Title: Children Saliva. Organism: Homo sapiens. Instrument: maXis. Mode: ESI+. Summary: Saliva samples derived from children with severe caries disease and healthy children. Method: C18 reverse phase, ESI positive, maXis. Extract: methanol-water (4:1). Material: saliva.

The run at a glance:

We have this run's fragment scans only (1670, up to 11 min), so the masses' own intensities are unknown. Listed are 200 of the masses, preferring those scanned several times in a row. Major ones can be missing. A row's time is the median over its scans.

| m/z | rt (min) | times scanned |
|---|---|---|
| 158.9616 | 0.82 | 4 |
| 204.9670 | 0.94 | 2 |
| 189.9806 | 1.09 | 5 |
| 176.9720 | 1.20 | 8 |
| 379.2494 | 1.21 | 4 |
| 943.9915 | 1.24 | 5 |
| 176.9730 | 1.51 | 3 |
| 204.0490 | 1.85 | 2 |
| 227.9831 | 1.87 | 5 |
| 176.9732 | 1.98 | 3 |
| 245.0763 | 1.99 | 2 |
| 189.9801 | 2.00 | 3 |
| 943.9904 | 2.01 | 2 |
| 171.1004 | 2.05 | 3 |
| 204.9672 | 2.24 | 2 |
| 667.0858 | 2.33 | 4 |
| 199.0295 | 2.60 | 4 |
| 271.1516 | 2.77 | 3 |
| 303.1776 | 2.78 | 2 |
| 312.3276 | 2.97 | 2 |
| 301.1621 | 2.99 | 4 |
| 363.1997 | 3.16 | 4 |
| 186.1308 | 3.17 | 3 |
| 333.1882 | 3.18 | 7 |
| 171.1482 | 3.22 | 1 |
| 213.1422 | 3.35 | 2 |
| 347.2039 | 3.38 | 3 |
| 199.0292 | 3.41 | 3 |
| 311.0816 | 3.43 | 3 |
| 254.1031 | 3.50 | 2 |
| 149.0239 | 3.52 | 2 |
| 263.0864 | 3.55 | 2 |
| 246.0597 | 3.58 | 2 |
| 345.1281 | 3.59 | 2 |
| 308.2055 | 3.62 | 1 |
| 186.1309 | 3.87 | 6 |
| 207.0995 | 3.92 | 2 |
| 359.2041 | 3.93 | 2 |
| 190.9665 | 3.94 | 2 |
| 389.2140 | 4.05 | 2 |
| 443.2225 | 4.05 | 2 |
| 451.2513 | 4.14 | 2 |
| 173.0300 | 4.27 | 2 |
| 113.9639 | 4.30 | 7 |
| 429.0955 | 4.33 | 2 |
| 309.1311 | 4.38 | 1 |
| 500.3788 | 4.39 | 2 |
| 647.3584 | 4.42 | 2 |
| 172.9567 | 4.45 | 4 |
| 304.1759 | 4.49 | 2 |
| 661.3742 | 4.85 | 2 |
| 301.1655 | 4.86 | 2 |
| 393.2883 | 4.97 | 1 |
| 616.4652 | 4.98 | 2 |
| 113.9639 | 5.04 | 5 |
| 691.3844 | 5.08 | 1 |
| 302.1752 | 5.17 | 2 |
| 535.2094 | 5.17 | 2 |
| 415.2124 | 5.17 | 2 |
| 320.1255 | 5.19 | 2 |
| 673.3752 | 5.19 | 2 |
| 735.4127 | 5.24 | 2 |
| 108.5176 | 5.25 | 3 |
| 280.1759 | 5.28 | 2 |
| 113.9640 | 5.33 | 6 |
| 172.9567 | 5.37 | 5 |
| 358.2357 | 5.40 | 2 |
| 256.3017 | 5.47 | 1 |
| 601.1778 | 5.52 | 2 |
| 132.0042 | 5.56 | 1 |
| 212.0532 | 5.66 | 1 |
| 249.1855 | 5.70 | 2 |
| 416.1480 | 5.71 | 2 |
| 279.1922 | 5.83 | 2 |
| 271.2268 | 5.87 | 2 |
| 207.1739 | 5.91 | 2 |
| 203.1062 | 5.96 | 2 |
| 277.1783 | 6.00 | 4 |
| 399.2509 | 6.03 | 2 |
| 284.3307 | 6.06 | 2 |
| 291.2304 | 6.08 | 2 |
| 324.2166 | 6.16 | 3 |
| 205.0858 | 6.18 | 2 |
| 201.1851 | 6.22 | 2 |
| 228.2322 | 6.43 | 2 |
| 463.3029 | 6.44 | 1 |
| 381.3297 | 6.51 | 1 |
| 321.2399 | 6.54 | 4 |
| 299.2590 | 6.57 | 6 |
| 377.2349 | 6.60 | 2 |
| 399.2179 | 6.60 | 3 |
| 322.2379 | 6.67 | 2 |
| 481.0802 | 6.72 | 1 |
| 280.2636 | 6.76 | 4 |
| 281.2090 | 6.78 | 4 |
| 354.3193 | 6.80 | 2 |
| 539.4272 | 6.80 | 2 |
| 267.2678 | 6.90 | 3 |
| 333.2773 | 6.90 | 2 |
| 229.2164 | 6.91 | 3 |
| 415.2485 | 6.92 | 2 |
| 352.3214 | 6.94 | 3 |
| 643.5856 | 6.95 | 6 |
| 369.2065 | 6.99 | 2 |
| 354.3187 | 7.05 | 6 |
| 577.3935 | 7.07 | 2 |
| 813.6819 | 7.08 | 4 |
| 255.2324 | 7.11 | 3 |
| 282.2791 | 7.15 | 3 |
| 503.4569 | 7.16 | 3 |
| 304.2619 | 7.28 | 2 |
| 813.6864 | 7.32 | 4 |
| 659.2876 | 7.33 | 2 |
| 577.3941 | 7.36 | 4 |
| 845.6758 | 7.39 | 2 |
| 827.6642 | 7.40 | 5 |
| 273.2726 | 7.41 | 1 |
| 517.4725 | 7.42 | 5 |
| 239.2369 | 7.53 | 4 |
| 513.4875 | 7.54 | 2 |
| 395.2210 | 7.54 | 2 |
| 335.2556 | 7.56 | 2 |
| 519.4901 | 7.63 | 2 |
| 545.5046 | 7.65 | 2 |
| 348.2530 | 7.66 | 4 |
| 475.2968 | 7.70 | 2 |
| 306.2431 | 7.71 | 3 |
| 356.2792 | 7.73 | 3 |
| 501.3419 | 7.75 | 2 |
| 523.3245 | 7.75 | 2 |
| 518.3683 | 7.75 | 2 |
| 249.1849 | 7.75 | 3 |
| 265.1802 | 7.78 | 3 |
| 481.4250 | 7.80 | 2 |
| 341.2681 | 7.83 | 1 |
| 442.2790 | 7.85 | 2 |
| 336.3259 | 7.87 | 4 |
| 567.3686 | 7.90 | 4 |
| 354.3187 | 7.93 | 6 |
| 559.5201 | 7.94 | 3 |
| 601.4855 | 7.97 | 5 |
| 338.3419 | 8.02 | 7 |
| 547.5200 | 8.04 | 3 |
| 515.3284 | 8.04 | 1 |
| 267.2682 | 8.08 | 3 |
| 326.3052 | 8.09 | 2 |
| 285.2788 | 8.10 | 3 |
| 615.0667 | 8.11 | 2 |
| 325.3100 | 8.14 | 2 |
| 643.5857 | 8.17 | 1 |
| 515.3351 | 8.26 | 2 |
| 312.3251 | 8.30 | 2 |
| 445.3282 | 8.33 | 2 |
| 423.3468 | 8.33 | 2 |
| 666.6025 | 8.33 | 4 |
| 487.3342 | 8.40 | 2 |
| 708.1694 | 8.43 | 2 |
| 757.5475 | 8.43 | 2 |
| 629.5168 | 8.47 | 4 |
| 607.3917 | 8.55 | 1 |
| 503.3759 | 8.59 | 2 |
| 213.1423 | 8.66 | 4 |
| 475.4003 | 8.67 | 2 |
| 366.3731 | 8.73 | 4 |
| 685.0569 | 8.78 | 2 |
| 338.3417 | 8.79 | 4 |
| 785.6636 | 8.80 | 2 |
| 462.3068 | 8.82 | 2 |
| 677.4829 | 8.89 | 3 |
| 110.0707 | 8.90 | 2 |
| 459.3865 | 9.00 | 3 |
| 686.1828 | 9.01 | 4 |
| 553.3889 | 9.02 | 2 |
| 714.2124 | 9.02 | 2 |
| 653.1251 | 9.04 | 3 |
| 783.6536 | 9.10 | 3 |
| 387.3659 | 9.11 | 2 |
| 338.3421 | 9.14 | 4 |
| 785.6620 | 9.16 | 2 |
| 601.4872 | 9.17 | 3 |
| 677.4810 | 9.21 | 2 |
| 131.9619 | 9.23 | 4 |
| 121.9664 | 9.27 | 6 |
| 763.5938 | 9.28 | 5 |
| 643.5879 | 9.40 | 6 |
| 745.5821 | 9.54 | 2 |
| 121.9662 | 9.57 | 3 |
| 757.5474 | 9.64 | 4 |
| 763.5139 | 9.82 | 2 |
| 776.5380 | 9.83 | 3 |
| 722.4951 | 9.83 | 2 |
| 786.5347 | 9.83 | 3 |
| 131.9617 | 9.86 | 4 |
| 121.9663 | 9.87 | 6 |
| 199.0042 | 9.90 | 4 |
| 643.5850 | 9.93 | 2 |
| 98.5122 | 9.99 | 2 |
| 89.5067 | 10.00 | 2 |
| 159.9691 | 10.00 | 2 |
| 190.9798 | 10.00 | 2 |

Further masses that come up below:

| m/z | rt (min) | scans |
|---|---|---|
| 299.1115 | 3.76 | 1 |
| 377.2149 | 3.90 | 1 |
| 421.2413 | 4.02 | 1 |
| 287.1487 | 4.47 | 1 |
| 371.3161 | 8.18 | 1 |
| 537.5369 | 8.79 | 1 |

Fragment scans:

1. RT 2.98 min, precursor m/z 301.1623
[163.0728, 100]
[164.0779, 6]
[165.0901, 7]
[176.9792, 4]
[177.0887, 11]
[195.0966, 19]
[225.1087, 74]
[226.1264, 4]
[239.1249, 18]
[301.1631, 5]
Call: Ion C11H21N6O4+, likely [M+H]+ of C11H20N6O4; structure open.
Fragment ions:
301.1631 C11H21N6O4+ precursor
239.1249 C9H15N6O2+ (C2H6O2 lost)
225.1087 C8H13N6O2+ (C3H8O2 lost)
177.0887 C9H11N3O+•
163.0728 C6H7N6+
Chance of each structure:
COCNc1nc(N(CO)COC)nc(N(CO)COC)n1 as [M+H-H2O]+ (18%)
COCNc1nc(NC(C)=O)nc(N(COC)COC)n1 as [M+H]+ (7%)
COCN(CO)c1nc(NCO)nc(N(COC)COC)n1 as [M+H-H2O]+ (6%)
COCNc1nc(N(C)COC)nc(N(C=O)COC)n1 as [M+H]+ (4%)
something else (65%)

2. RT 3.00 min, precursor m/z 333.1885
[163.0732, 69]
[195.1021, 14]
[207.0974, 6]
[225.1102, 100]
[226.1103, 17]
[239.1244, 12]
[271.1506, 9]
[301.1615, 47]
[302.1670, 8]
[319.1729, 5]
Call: Ion C12H25N6O5+, likely [M+H]+ of C12H24N6O5; structure open.
Fragment ions:
319.1729 C11H23N6O5+ (CH2 lost)
301.1615 C11H21N6O4+ (CH4O lost)
271.1506 C10H19N6O3+ (C2H6O2 lost)
239.1244 C9H15N6O2+
225.1102 C10H15N3O3+•
207.0974 C7H15N2O5+
163.0732 C6H7N6+
Chance of each structure for C12H24N6O5 [M+H]+:
COCN(COC)c1nc(NCO)nc(N(COC)COC)n1 (47%)
COCNc1nc(N(CO)COC)nc(N(COC)COC)n1 (30%)
something else (23%)

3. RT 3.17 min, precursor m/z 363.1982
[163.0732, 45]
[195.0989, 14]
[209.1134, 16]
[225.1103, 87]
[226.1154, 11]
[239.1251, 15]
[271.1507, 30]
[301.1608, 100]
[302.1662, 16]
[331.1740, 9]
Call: Ion C13H27N6O6+, likely [M+H]+ of C13H26N6O6; structure open.
Fragment ions:
331.1740 C12H23N6O5+ (CH4O lost)
301.1608 C11H21N6O4+ (C2H6O2 lost)
271.1507 C10H19N6O3+ (C3H8O3 lost)
239.1251 C8H19N2O6+
225.1103 C10H15N3O3+•
209.1134 C7H17N2O5+
195.0989 C7H11N6O+
163.0732 C6H7N6+
Chance of each structure for C13H26N6O6 [M+H]+:
COCN(CO)c1nc(N(CO)COC)nc(N(COC)COC)n1 (51%)
COCN(COC)c1nc(N(CO)CO)nc(N(COC)COC)n1 (8%)
something else (41%)

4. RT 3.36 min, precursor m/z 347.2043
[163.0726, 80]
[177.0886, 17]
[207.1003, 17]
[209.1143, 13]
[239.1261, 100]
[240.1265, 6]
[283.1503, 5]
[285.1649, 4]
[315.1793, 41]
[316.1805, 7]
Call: [M+H]+ of C13H26N6O5; best candidate, uncertain: COCNc1nc(N(COC)COC)nc(N(COC)COC)n1. Likely class: Triazines.
Fragment ions:
315.1793 C12H23N6O4+ (CH4O lost)
285.1649 C11H21N6O3+ (C2H6O2 lost)
283.1503 C11H19N6O3+
239.1261 C11H17N3O3+•
209.1143 C7H17N2O5+
177.0886 C7H9N6+
163.0726 C6H7N6+
Chance of each structure for C13H26N6O5 [M+H]+:
COCNc1nc(N(COC)COC)nc(N(COC)COC)n1 (68%)
something else (32%)

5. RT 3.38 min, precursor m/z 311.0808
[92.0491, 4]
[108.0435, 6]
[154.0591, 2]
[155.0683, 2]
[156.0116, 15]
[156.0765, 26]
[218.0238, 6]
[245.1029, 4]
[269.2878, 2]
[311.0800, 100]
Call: Sulfadimethoxine, C12H14N4O4S, [M+H]+, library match (level 2). SMILES COc1cc(NS(=O)(=O)c2ccc(N)cc2)nc(OC)n1. Belongs to Benzenoids / Benzene and substituted derivatives.
Fragment ions:
311.0800 C12H15N4O4S+ precursor
245.1029 C12H13N4O2+ (H2O2S lost)
218.0238 C6H8N3O4S+ (C6H7N lost)
156.0765 C6H10N3O2+
156.0116 C6H6NO2S+
108.0435 C6H6NO+
92.0491 C6H6N+

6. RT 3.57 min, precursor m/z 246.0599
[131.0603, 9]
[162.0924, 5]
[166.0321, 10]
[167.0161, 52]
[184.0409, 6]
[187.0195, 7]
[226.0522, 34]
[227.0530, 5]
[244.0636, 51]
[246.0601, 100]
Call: Likely 4-(2-acetamidoethyl)benzenesulfonyl fluoride, CC(=O)NCCc1ccc(S(=O)(=O)F)cc1 (C10H12FNO3S, [M+H]+). Likely class: Benzene and substituted derivatives.
Fragment ions:
246.0601 C10H13FNO3S+ precursor
226.0522 C10H12NO3S+ (HF lost)
184.0409 C8H7FNO3+ (C2H6S lost)
Chance of each structure for C10H12FNO3S [M+H]+:
4-(2-acetamidoethyl)benzenesulfonyl fluoride, CC(=O)NCCc1ccc(S(=O)(=O)F)cc1 (71%)
something else (29%)

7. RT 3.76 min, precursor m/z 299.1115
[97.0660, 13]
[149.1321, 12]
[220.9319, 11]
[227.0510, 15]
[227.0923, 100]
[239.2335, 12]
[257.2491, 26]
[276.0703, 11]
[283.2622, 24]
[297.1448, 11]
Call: Likely pentaerythritol triacetate, C=CC(=O)OCC(CO)(COC(=O)C=C)COC(=O)C=C (C14H18O7, [M+H]+).

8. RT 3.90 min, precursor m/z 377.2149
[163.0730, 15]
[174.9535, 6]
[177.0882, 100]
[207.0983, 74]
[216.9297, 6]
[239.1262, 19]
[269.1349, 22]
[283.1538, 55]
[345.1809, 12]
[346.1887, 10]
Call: C14H28N6O6, [M+H]+: COCN(CO)c1nc(N(COC)COC)nc(N(COC)COC)n1 or an isomer (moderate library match).
Fragment ions:
283.1538 C13H21N3O4+•
177.0882 C7H9N6+
163.0730 C6H7N6+

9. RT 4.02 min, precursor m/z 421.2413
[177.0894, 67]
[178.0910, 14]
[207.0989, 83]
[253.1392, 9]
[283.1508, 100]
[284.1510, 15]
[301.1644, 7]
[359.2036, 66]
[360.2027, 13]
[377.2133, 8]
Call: Likely COCOCN(COC)c1nc(N(COC)COC)nc(N(COC)COC)n1 (C16H32N6O7, [M+H]+). Likely class: Organonitrogen compounds.
Fragment ions:
377.2133 C14H29N6O6+ (C2H4O lost)
359.2036 C14H27N6O5+ (C2H6O2 lost)
283.1508 C10H23N2O7+
253.1392 C9H21N2O6+
207.0989 C8H11N6O+
Chance of each structure for C16H32N6O7 [M+H]+:
COCOCN(COC)c1nc(N(COC)COC)nc(N(COC)COC)n1 (72%)
something else (28%)

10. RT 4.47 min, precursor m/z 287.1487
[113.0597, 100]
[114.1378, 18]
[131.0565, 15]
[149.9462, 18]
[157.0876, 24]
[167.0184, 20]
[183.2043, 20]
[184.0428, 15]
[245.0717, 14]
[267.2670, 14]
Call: [M+H]+ of C14H22O6; best candidate, uncertain: C=C(C)C(=O)OCCOCCOCCOC(=O)C(=C)C. Some main peaks are unassigned, so the spectrum may be mixed.

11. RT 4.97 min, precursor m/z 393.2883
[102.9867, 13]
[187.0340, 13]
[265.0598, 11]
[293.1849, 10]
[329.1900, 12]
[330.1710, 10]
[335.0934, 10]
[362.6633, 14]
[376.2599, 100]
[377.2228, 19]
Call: [M+NH4]+ of C21H33N3O3; best candidate, uncertain: CC(C)(C)C(=O)Nc1cc(NC(=O)C(C)(C)C)cc(NC(=O)C(C)(C)C)c1. Likely class: Benzene and substituted derivatives. A better scan would help confirm this.
Fragment ions:
376.2599 C21H34N3O3+ (NH3 lost)
293.1849 C16H25N2O3+
Chance of each structure for C21H33N3O3 [M+NH4]+:
CC(C)(C)C(=O)Nc1cc(NC(=O)C(C)(C)C)cc(NC(=O)C(C)(C)C)c1 (55%)
N-[3,5-bis(2-methylbutanoylamino)phenyl]-2-methylbutanamide, CCC(C)C(=O)Nc1cc(NC(=O)C(C)CC)cc(NC(=O)C(C)CC)c1 (4%)
something else (41%)

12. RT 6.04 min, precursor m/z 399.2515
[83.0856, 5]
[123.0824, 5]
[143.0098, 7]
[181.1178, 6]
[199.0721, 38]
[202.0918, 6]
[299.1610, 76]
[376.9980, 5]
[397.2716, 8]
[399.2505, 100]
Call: [M+H]+ of C18H39O7P; a weak lead is Tri(butoxyethyl)phosphate, CCCCOCCOP(=O)(OCCOCCCC)OCCOCCCC or something close to it. Likely class: Organic phosphoric acids and derivatives.
Fragment ions:
399.2505 C18H40O7P+ precursor
299.1610 C12H28O6P+
199.0721 C6H16O5P+
143.0098 C2H8O5P+
83.0856 C6H11+
Chance of each structure for C18H39O7P [M+H]+:
Tri(butoxyethyl)phosphate, CCCCOCCOP(=O)(OCCOCCCC)OCCOCCCC (49%)
tris[1-(2-methylpropoxy)ethyl] phosphate, CC(C)COC(C)OP(=O)(OC(C)OCC(C)C)OC(C)OCC(C)C (14%)
something else (37%)

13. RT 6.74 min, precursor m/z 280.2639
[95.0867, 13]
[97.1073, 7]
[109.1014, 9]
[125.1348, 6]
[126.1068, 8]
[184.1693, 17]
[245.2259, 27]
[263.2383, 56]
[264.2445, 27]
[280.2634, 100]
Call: Tentatively the lipid FA 18:2 amide (C18H33NO, [M+H]+).
Fragment ions:
280.2634 C18H34NO+ precursor
263.2383 C18H31O+ (NH3 lost)
245.2259 C18H29+ (H2O + NH3 lost)
184.1693 C11H22NO+ (C7H12 lost)
109.1014 C8H13+

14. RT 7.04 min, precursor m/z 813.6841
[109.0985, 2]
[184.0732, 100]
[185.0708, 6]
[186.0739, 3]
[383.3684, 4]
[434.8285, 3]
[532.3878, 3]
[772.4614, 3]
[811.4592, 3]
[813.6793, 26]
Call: Lipid: SM 42:2;O2 (C47H93N2O6P, [M+H]+).
Fragment ions:
813.6793 C47H94N2O6P+ precursor
185.0708 C11H9N2O+
184.0732 C5H15NO4P+

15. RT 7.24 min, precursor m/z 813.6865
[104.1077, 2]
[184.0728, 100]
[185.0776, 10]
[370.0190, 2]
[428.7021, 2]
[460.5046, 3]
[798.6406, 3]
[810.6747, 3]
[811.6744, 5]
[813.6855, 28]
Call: Level 3: SM 42:2;O2 | C47H93N2O6P | [M+H]+. Only the total of carbons and double bonds is known.
Fragment ions:
813.6855 C47H94N2O6P+ precursor
184.0728 C5H15NO4P+

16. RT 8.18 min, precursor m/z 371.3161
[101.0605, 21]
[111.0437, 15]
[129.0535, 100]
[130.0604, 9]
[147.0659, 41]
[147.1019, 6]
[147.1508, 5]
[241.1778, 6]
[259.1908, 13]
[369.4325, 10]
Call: [M+H]+ of C22H42O4; best candidate, uncertain: Di(2-ethylhexyl) adipate, CCCCC(CC)COC(=O)CCCCC(=O)OCC(CC)CCCC. Likely class: Fatty Acyls.
Fragment ions:
259.1908 C14H27O4+
147.1019 C7H15O3+
147.0659 C6H11O4+
129.0535 C6H9O3+
111.0437 C6H7O2+
101.0605 C5H9O2+
Chance of each structure for C22H42O4 [M+H]+:
Di(2-ethylhexyl) adipate, CCCCC(CC)COC(=O)CCCCC(=O)OCC(CC)CCCC (68%)
bis(2,2,4-trimethylpentyl) hexanedioate, CC(C)CC(C)(C)COC(=O)CCCCC(=O)OCC(C)(C)CC(C)C (5%)
Dioctyl adipate, CCCCCCCCOC(=O)CCCCC(=O)OCCCCCCCC (4%)
something else (23%)

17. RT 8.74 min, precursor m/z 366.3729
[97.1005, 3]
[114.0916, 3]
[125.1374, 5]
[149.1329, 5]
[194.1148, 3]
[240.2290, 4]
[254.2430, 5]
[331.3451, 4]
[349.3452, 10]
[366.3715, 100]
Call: Tentatively the lipid FA 24:1 amide (C24H47NO, [M+H]+).

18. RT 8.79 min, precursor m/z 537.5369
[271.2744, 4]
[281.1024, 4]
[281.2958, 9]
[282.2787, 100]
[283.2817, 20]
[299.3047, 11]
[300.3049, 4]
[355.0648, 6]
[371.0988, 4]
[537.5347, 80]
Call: [M+H]+ of C34H68N2O2; a weak lead is N-[2-(hexadecanoylamino)ethyl]hexadecanamide, CCCCCCCCCCCCCCCC(=O)NCCNC(=O)CCCCCCCCCCCCCCC or something close to it. Likely class: Fatty Acyls.
Fragment ions:
537.5347 C34H69N2O2+ precursor
299.3047 C18H39N2O+
282.2787 C18H36NO+
281.2958 C18H37N2+

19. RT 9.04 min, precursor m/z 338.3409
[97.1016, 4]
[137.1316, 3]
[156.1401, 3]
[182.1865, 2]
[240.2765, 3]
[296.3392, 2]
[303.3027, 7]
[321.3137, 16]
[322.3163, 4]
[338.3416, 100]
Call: Probably FA 22:1 amide, C22H43NO, as [M+H]+.
Fragment ions:
338.3416 C22H44NO+ precursor
321.3137 C22H41O+ (NH3 lost)
303.3027 C22H39+ (H2O + NH3 lost)
137.1316 C10H17+
97.1016 C7H13+

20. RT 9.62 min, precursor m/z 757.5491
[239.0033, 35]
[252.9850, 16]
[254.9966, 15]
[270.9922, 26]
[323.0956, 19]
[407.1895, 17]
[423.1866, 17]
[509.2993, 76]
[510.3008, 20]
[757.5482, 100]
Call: Tentatively the lipid PE 36:4 (C41H74NO8P, [M+NH4]+).

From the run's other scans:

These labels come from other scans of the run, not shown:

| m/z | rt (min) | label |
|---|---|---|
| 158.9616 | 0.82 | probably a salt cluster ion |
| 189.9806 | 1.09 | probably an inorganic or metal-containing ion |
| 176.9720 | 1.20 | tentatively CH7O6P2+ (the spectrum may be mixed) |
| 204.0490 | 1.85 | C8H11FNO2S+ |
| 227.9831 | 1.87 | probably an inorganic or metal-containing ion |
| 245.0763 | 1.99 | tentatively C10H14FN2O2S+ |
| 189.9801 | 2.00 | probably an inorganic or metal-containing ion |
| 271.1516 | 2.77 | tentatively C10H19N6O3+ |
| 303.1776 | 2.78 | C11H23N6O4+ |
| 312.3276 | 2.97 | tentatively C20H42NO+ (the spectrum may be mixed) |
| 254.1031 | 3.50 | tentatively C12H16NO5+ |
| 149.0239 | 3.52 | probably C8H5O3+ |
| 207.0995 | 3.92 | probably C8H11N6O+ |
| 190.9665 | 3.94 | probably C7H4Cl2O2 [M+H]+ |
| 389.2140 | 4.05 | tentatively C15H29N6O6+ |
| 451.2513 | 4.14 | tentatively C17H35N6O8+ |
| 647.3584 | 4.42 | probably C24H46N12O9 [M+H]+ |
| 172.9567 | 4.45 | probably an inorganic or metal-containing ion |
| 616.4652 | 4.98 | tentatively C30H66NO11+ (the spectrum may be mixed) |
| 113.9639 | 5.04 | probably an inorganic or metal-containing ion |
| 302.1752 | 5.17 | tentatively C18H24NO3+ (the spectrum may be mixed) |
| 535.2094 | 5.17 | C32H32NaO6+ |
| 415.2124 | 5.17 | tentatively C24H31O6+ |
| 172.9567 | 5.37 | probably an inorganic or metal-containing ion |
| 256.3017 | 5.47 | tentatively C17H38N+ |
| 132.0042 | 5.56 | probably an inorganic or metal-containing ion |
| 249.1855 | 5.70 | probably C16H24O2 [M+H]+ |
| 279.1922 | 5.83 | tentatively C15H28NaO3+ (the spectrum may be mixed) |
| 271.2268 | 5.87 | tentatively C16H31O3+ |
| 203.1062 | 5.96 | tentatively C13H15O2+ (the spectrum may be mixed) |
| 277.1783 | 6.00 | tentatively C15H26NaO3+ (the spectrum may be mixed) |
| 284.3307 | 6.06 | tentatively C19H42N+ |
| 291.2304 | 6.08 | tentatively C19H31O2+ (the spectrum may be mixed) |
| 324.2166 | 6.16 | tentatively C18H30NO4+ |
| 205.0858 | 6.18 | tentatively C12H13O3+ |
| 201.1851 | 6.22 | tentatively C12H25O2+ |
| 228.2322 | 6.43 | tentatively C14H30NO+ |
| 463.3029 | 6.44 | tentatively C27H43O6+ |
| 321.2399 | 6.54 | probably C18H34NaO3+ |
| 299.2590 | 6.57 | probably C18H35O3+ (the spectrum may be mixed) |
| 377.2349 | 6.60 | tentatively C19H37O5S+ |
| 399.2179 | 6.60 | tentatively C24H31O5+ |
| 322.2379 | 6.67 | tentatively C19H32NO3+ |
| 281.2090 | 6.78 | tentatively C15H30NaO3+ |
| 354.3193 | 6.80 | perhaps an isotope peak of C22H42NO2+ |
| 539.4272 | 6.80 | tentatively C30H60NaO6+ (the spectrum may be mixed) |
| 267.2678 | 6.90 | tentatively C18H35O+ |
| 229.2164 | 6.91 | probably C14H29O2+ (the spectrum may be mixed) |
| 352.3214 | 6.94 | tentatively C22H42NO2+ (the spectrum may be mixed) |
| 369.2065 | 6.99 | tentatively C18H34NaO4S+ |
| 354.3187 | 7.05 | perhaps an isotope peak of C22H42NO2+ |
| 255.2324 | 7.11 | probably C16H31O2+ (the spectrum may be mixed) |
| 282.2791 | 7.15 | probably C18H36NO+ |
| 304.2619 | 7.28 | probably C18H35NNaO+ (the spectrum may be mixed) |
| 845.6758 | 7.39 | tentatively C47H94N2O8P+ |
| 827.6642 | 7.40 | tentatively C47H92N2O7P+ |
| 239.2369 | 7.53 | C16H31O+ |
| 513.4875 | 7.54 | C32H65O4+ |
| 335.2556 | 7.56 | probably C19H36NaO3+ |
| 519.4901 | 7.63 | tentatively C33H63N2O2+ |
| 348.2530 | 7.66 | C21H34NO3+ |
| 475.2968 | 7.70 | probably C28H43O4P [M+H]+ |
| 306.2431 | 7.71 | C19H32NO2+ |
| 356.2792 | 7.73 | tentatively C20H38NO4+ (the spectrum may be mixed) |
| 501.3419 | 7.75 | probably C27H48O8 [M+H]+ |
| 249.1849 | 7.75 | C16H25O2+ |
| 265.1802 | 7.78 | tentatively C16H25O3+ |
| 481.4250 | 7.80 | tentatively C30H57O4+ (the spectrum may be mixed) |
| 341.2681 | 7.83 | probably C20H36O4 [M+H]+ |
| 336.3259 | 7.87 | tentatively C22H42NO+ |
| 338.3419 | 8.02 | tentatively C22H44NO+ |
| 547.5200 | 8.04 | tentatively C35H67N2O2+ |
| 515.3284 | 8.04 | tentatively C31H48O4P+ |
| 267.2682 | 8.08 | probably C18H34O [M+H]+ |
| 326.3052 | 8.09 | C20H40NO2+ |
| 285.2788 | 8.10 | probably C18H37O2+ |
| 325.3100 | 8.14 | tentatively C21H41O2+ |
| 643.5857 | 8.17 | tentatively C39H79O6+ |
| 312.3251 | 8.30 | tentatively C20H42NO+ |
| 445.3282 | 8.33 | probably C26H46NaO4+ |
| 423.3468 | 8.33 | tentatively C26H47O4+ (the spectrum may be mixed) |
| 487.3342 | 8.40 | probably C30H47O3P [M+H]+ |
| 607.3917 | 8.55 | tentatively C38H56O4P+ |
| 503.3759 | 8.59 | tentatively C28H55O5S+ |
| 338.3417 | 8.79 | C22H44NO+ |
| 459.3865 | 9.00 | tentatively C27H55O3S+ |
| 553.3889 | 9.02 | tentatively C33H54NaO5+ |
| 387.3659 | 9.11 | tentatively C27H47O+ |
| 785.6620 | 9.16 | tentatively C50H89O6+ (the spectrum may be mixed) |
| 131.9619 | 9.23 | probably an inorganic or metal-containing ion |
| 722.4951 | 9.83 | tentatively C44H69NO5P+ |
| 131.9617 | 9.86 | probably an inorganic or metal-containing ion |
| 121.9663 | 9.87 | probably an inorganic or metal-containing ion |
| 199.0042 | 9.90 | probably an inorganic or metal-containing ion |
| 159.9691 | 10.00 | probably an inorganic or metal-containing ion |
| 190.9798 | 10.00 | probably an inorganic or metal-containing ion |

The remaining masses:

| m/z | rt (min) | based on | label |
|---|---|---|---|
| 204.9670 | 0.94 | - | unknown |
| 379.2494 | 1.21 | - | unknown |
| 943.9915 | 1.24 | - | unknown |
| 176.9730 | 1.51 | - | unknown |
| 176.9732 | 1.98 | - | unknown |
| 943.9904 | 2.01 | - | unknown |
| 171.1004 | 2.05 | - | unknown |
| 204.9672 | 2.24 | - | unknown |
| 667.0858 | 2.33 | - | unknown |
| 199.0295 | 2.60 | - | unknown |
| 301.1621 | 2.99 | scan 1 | probably C11H20N6O4 [M+H]+ |
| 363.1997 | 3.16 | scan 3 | probably C13H26N6O6 [M+H]+ |
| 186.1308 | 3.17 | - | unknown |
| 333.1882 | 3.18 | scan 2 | probably C12H24N6O5 [M+H]+ |
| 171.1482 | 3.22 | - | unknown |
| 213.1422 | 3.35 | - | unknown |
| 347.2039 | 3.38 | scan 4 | tentatively COCNc1nc(N(COC)COC)nc(N(COC)COC)n1, C13H26N6O5 [M+H]+, usually a lab contaminant |
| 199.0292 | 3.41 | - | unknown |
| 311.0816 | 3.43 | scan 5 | putatively Sulfadimethoxine, C12H14N4O4S [M+H]+, often an added standard |
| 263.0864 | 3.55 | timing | probably [M+NH4]+ of the molecule that gives 246.0597 (likely 4-(2-acetamidoethyl)benzenesulfonyl fluoride) |
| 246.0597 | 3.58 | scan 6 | likely 4-(2-acetamidoethyl)benzenesulfonyl fluoride, C10H12FNO3S [M+H]+ |
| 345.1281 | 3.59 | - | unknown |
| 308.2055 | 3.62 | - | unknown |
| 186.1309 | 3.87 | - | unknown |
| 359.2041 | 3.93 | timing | probably [M+H-H2O]+ of the molecule that gives 377.2149 (tentatively COCN(CO)c1nc(N(COC)COC)nc(N(COC)COC)n1 or an isomer), usually a lab contaminant |
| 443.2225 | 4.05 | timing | probably [M+Na]+ of the molecule that gives 421.2413 (likely COCOCN(COC)c1nc(N(COC)COC)nc(N(COC)COC)n1), usually a lab contaminant |
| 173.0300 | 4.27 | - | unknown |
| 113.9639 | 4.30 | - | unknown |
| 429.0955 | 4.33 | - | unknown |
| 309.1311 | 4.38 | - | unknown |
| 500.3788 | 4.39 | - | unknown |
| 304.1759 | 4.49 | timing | probably [M+NH4]+ of the molecule that gives 287.1487 (tentatively C=C(C)C(=O)OCCOCCOCCOC(=O)C(=C)C), usually a lab contaminant |
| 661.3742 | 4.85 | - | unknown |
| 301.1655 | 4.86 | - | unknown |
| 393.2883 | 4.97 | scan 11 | tentatively CC(C)(C)C(=O)Nc1cc(NC(=O)C(C)(C)C)cc(NC(=O)C(C)(C)C)c1, C21H33N3O3 [M+NH4]+, usually a lab contaminant |
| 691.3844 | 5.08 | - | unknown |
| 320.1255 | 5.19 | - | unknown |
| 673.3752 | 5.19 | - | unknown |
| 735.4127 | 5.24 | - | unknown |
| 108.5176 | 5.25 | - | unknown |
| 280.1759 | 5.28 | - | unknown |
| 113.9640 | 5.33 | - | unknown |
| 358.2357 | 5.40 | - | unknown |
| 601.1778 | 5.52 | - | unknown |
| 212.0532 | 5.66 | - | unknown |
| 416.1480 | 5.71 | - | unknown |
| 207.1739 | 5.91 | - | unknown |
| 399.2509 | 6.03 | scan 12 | tentatively Tri(butoxyethyl)phosphate or an isomer, C18H39O7P [M+H]+, usually a lab contaminant |
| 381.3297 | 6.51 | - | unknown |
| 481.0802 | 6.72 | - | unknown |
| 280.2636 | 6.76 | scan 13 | tentatively FA 18:2 amide, C18H33NO [M+H]+ |
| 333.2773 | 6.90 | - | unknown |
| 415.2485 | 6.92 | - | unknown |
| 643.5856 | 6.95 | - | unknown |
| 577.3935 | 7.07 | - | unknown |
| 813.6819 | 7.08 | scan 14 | SM 42:2;O2, C47H93N2O6P [M+H]+ |
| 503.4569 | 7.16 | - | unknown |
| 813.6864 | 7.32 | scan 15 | SM 42:2;O2, C47H93N2O6P [M+H]+ |
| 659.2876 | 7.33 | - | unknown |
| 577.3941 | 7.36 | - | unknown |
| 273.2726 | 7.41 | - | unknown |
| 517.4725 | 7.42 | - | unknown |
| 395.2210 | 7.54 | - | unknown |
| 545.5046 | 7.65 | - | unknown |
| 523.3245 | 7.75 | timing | probably [M+Na]+ of the molecule that gives 501.3419 (C27H48O8) |
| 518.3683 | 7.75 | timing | probably [M+NH4]+ of the molecule that gives 501.3419 (C27H48O8) |
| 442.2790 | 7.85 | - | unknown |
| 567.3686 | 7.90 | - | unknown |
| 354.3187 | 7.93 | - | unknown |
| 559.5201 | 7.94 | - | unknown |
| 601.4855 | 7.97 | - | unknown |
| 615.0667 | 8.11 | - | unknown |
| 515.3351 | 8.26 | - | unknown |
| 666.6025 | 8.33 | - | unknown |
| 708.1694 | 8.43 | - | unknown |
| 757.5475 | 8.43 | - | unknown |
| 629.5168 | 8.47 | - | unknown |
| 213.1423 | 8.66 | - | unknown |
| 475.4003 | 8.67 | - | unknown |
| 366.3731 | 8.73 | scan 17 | tentatively FA 24:1 amide, C24H47NO [M+H]+, usually a lab contaminant |
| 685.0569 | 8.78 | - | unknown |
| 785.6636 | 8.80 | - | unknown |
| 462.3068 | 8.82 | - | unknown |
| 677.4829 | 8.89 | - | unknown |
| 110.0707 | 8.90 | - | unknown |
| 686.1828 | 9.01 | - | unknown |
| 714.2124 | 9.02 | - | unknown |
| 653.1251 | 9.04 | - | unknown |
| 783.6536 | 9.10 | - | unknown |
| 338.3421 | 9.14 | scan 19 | likely FA 22:1 amide, C22H43NO [M+H]+, usually a lab contaminant |
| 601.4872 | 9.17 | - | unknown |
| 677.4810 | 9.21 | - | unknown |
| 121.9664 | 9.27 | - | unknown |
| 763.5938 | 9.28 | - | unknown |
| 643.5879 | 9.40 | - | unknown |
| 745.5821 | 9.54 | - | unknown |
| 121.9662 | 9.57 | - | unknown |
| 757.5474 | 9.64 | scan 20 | tentatively PE 36:4, C41H74NO8P [M+NH4]+ |
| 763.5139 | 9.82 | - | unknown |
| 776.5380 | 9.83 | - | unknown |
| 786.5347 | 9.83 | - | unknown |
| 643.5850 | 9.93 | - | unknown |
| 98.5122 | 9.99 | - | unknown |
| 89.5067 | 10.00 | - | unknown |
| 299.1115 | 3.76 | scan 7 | likely pentaerythritol triacetate, C14H18O7 [M+H]+, usually a lab contaminant |
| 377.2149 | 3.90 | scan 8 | tentatively COCN(CO)c1nc(N(COC)COC)nc(N(COC)COC)n1 or an isomer, C14H28N6O6 [M+H]+, usually a lab contaminant |
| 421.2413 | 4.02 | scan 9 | likely COCOCN(COC)c1nc(N(COC)COC)nc(N(COC)COC)n1, C16H32N6O7 [M+H]+, usually a lab contaminant |
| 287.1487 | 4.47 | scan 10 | tentatively C=C(C)C(=O)OCCOCCOCCOC(=O)C(=C)C, C14H22O6 [M+H]+ (the spectrum may be mixed), usually a lab contaminant |
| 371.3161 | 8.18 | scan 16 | tentatively Di(2-ethylhexyl) adipate, C22H42O4 [M+H]+, usually a lab contaminant |
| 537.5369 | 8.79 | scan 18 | tentatively N-[2-(hexadecanoylamino)ethyl]hexadecanamide or an isomer, C34H68N2O2 [M+H]+, usually a lab contaminant |

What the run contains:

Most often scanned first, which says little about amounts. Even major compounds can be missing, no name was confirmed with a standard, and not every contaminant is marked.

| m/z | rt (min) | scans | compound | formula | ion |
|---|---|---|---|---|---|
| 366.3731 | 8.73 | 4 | tentatively FA 24:1 amide, usually a lab contaminant | C24H47NO | [M+H]+ |
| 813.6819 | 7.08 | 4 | SM 42:2;O2 | C47H93N2O6P | [M+H]+ |
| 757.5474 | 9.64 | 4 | tentatively PE 36:4 | C41H74NO8P | [M+NH4]+ |
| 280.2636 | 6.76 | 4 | tentatively FA 18:2 amide | C18H33NO | [M+H]+ |
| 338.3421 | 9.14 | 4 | likely FA 22:1 amide, usually a lab contaminant | C22H43NO | [M+H]+ |
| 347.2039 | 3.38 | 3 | tentatively COCNc1nc(N(COC)COC)nc(N(COC)COC)n1, usually a lab contaminant | C13H26N6O5 | [M+H]+ |
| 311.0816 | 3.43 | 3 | putatively Sulfadimethoxine, often an added standard | C12H14N4O4S | [M+H]+ |
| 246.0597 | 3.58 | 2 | likely 4-(2-acetamidoethyl)benzenesulfonyl fluoride | C10H12FNO3S | [M+H]+ |
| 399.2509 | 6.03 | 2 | tentatively Tri(butoxyethyl)phosphate or an isomer, usually a lab contaminant | C18H39O7P | [M+H]+ |
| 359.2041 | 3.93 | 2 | tentatively COCN(CO)c1nc(N(COC)COC)nc(N(COC)COC)n1 or an isomer, usually a lab contaminant | C14H28N6O6 | probably [M+H-H2O]+ |
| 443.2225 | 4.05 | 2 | likely COCOCN(COC)c1nc(N(COC)COC)nc(N(COC)COC)n1, usually a lab contaminant | C16H32N6O7 | probably [M+Na]+ |
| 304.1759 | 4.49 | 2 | tentatively C=C(C)C(=O)OCCOCCOCCOC(=O)C(=C)C (the spectrum may be mixed), usually a lab contaminant | C14H22O6 | probably [M+NH4]+ |
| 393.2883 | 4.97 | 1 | tentatively CC(C)(C)C(=O)Nc1cc(NC(=O)C(C)(C)C)cc(NC(=O)C(C)(C)C)c1, usually a lab contaminant | C21H33N3O3 | [M+NH4]+ |
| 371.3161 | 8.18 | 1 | tentatively Di(2-ethylhexyl) adipate, usually a lab contaminant | C22H42O4 | [M+H]+ |
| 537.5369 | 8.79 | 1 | tentatively N-[2-(hexadecanoylamino)ethyl]hexadecanamide or an isomer, usually a lab contaminant | C34H68N2O2 | [M+H]+ |
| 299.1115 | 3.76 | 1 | likely pentaerythritol triacetate, usually a lab contaminant | C14H18O7 | [M+H]+ |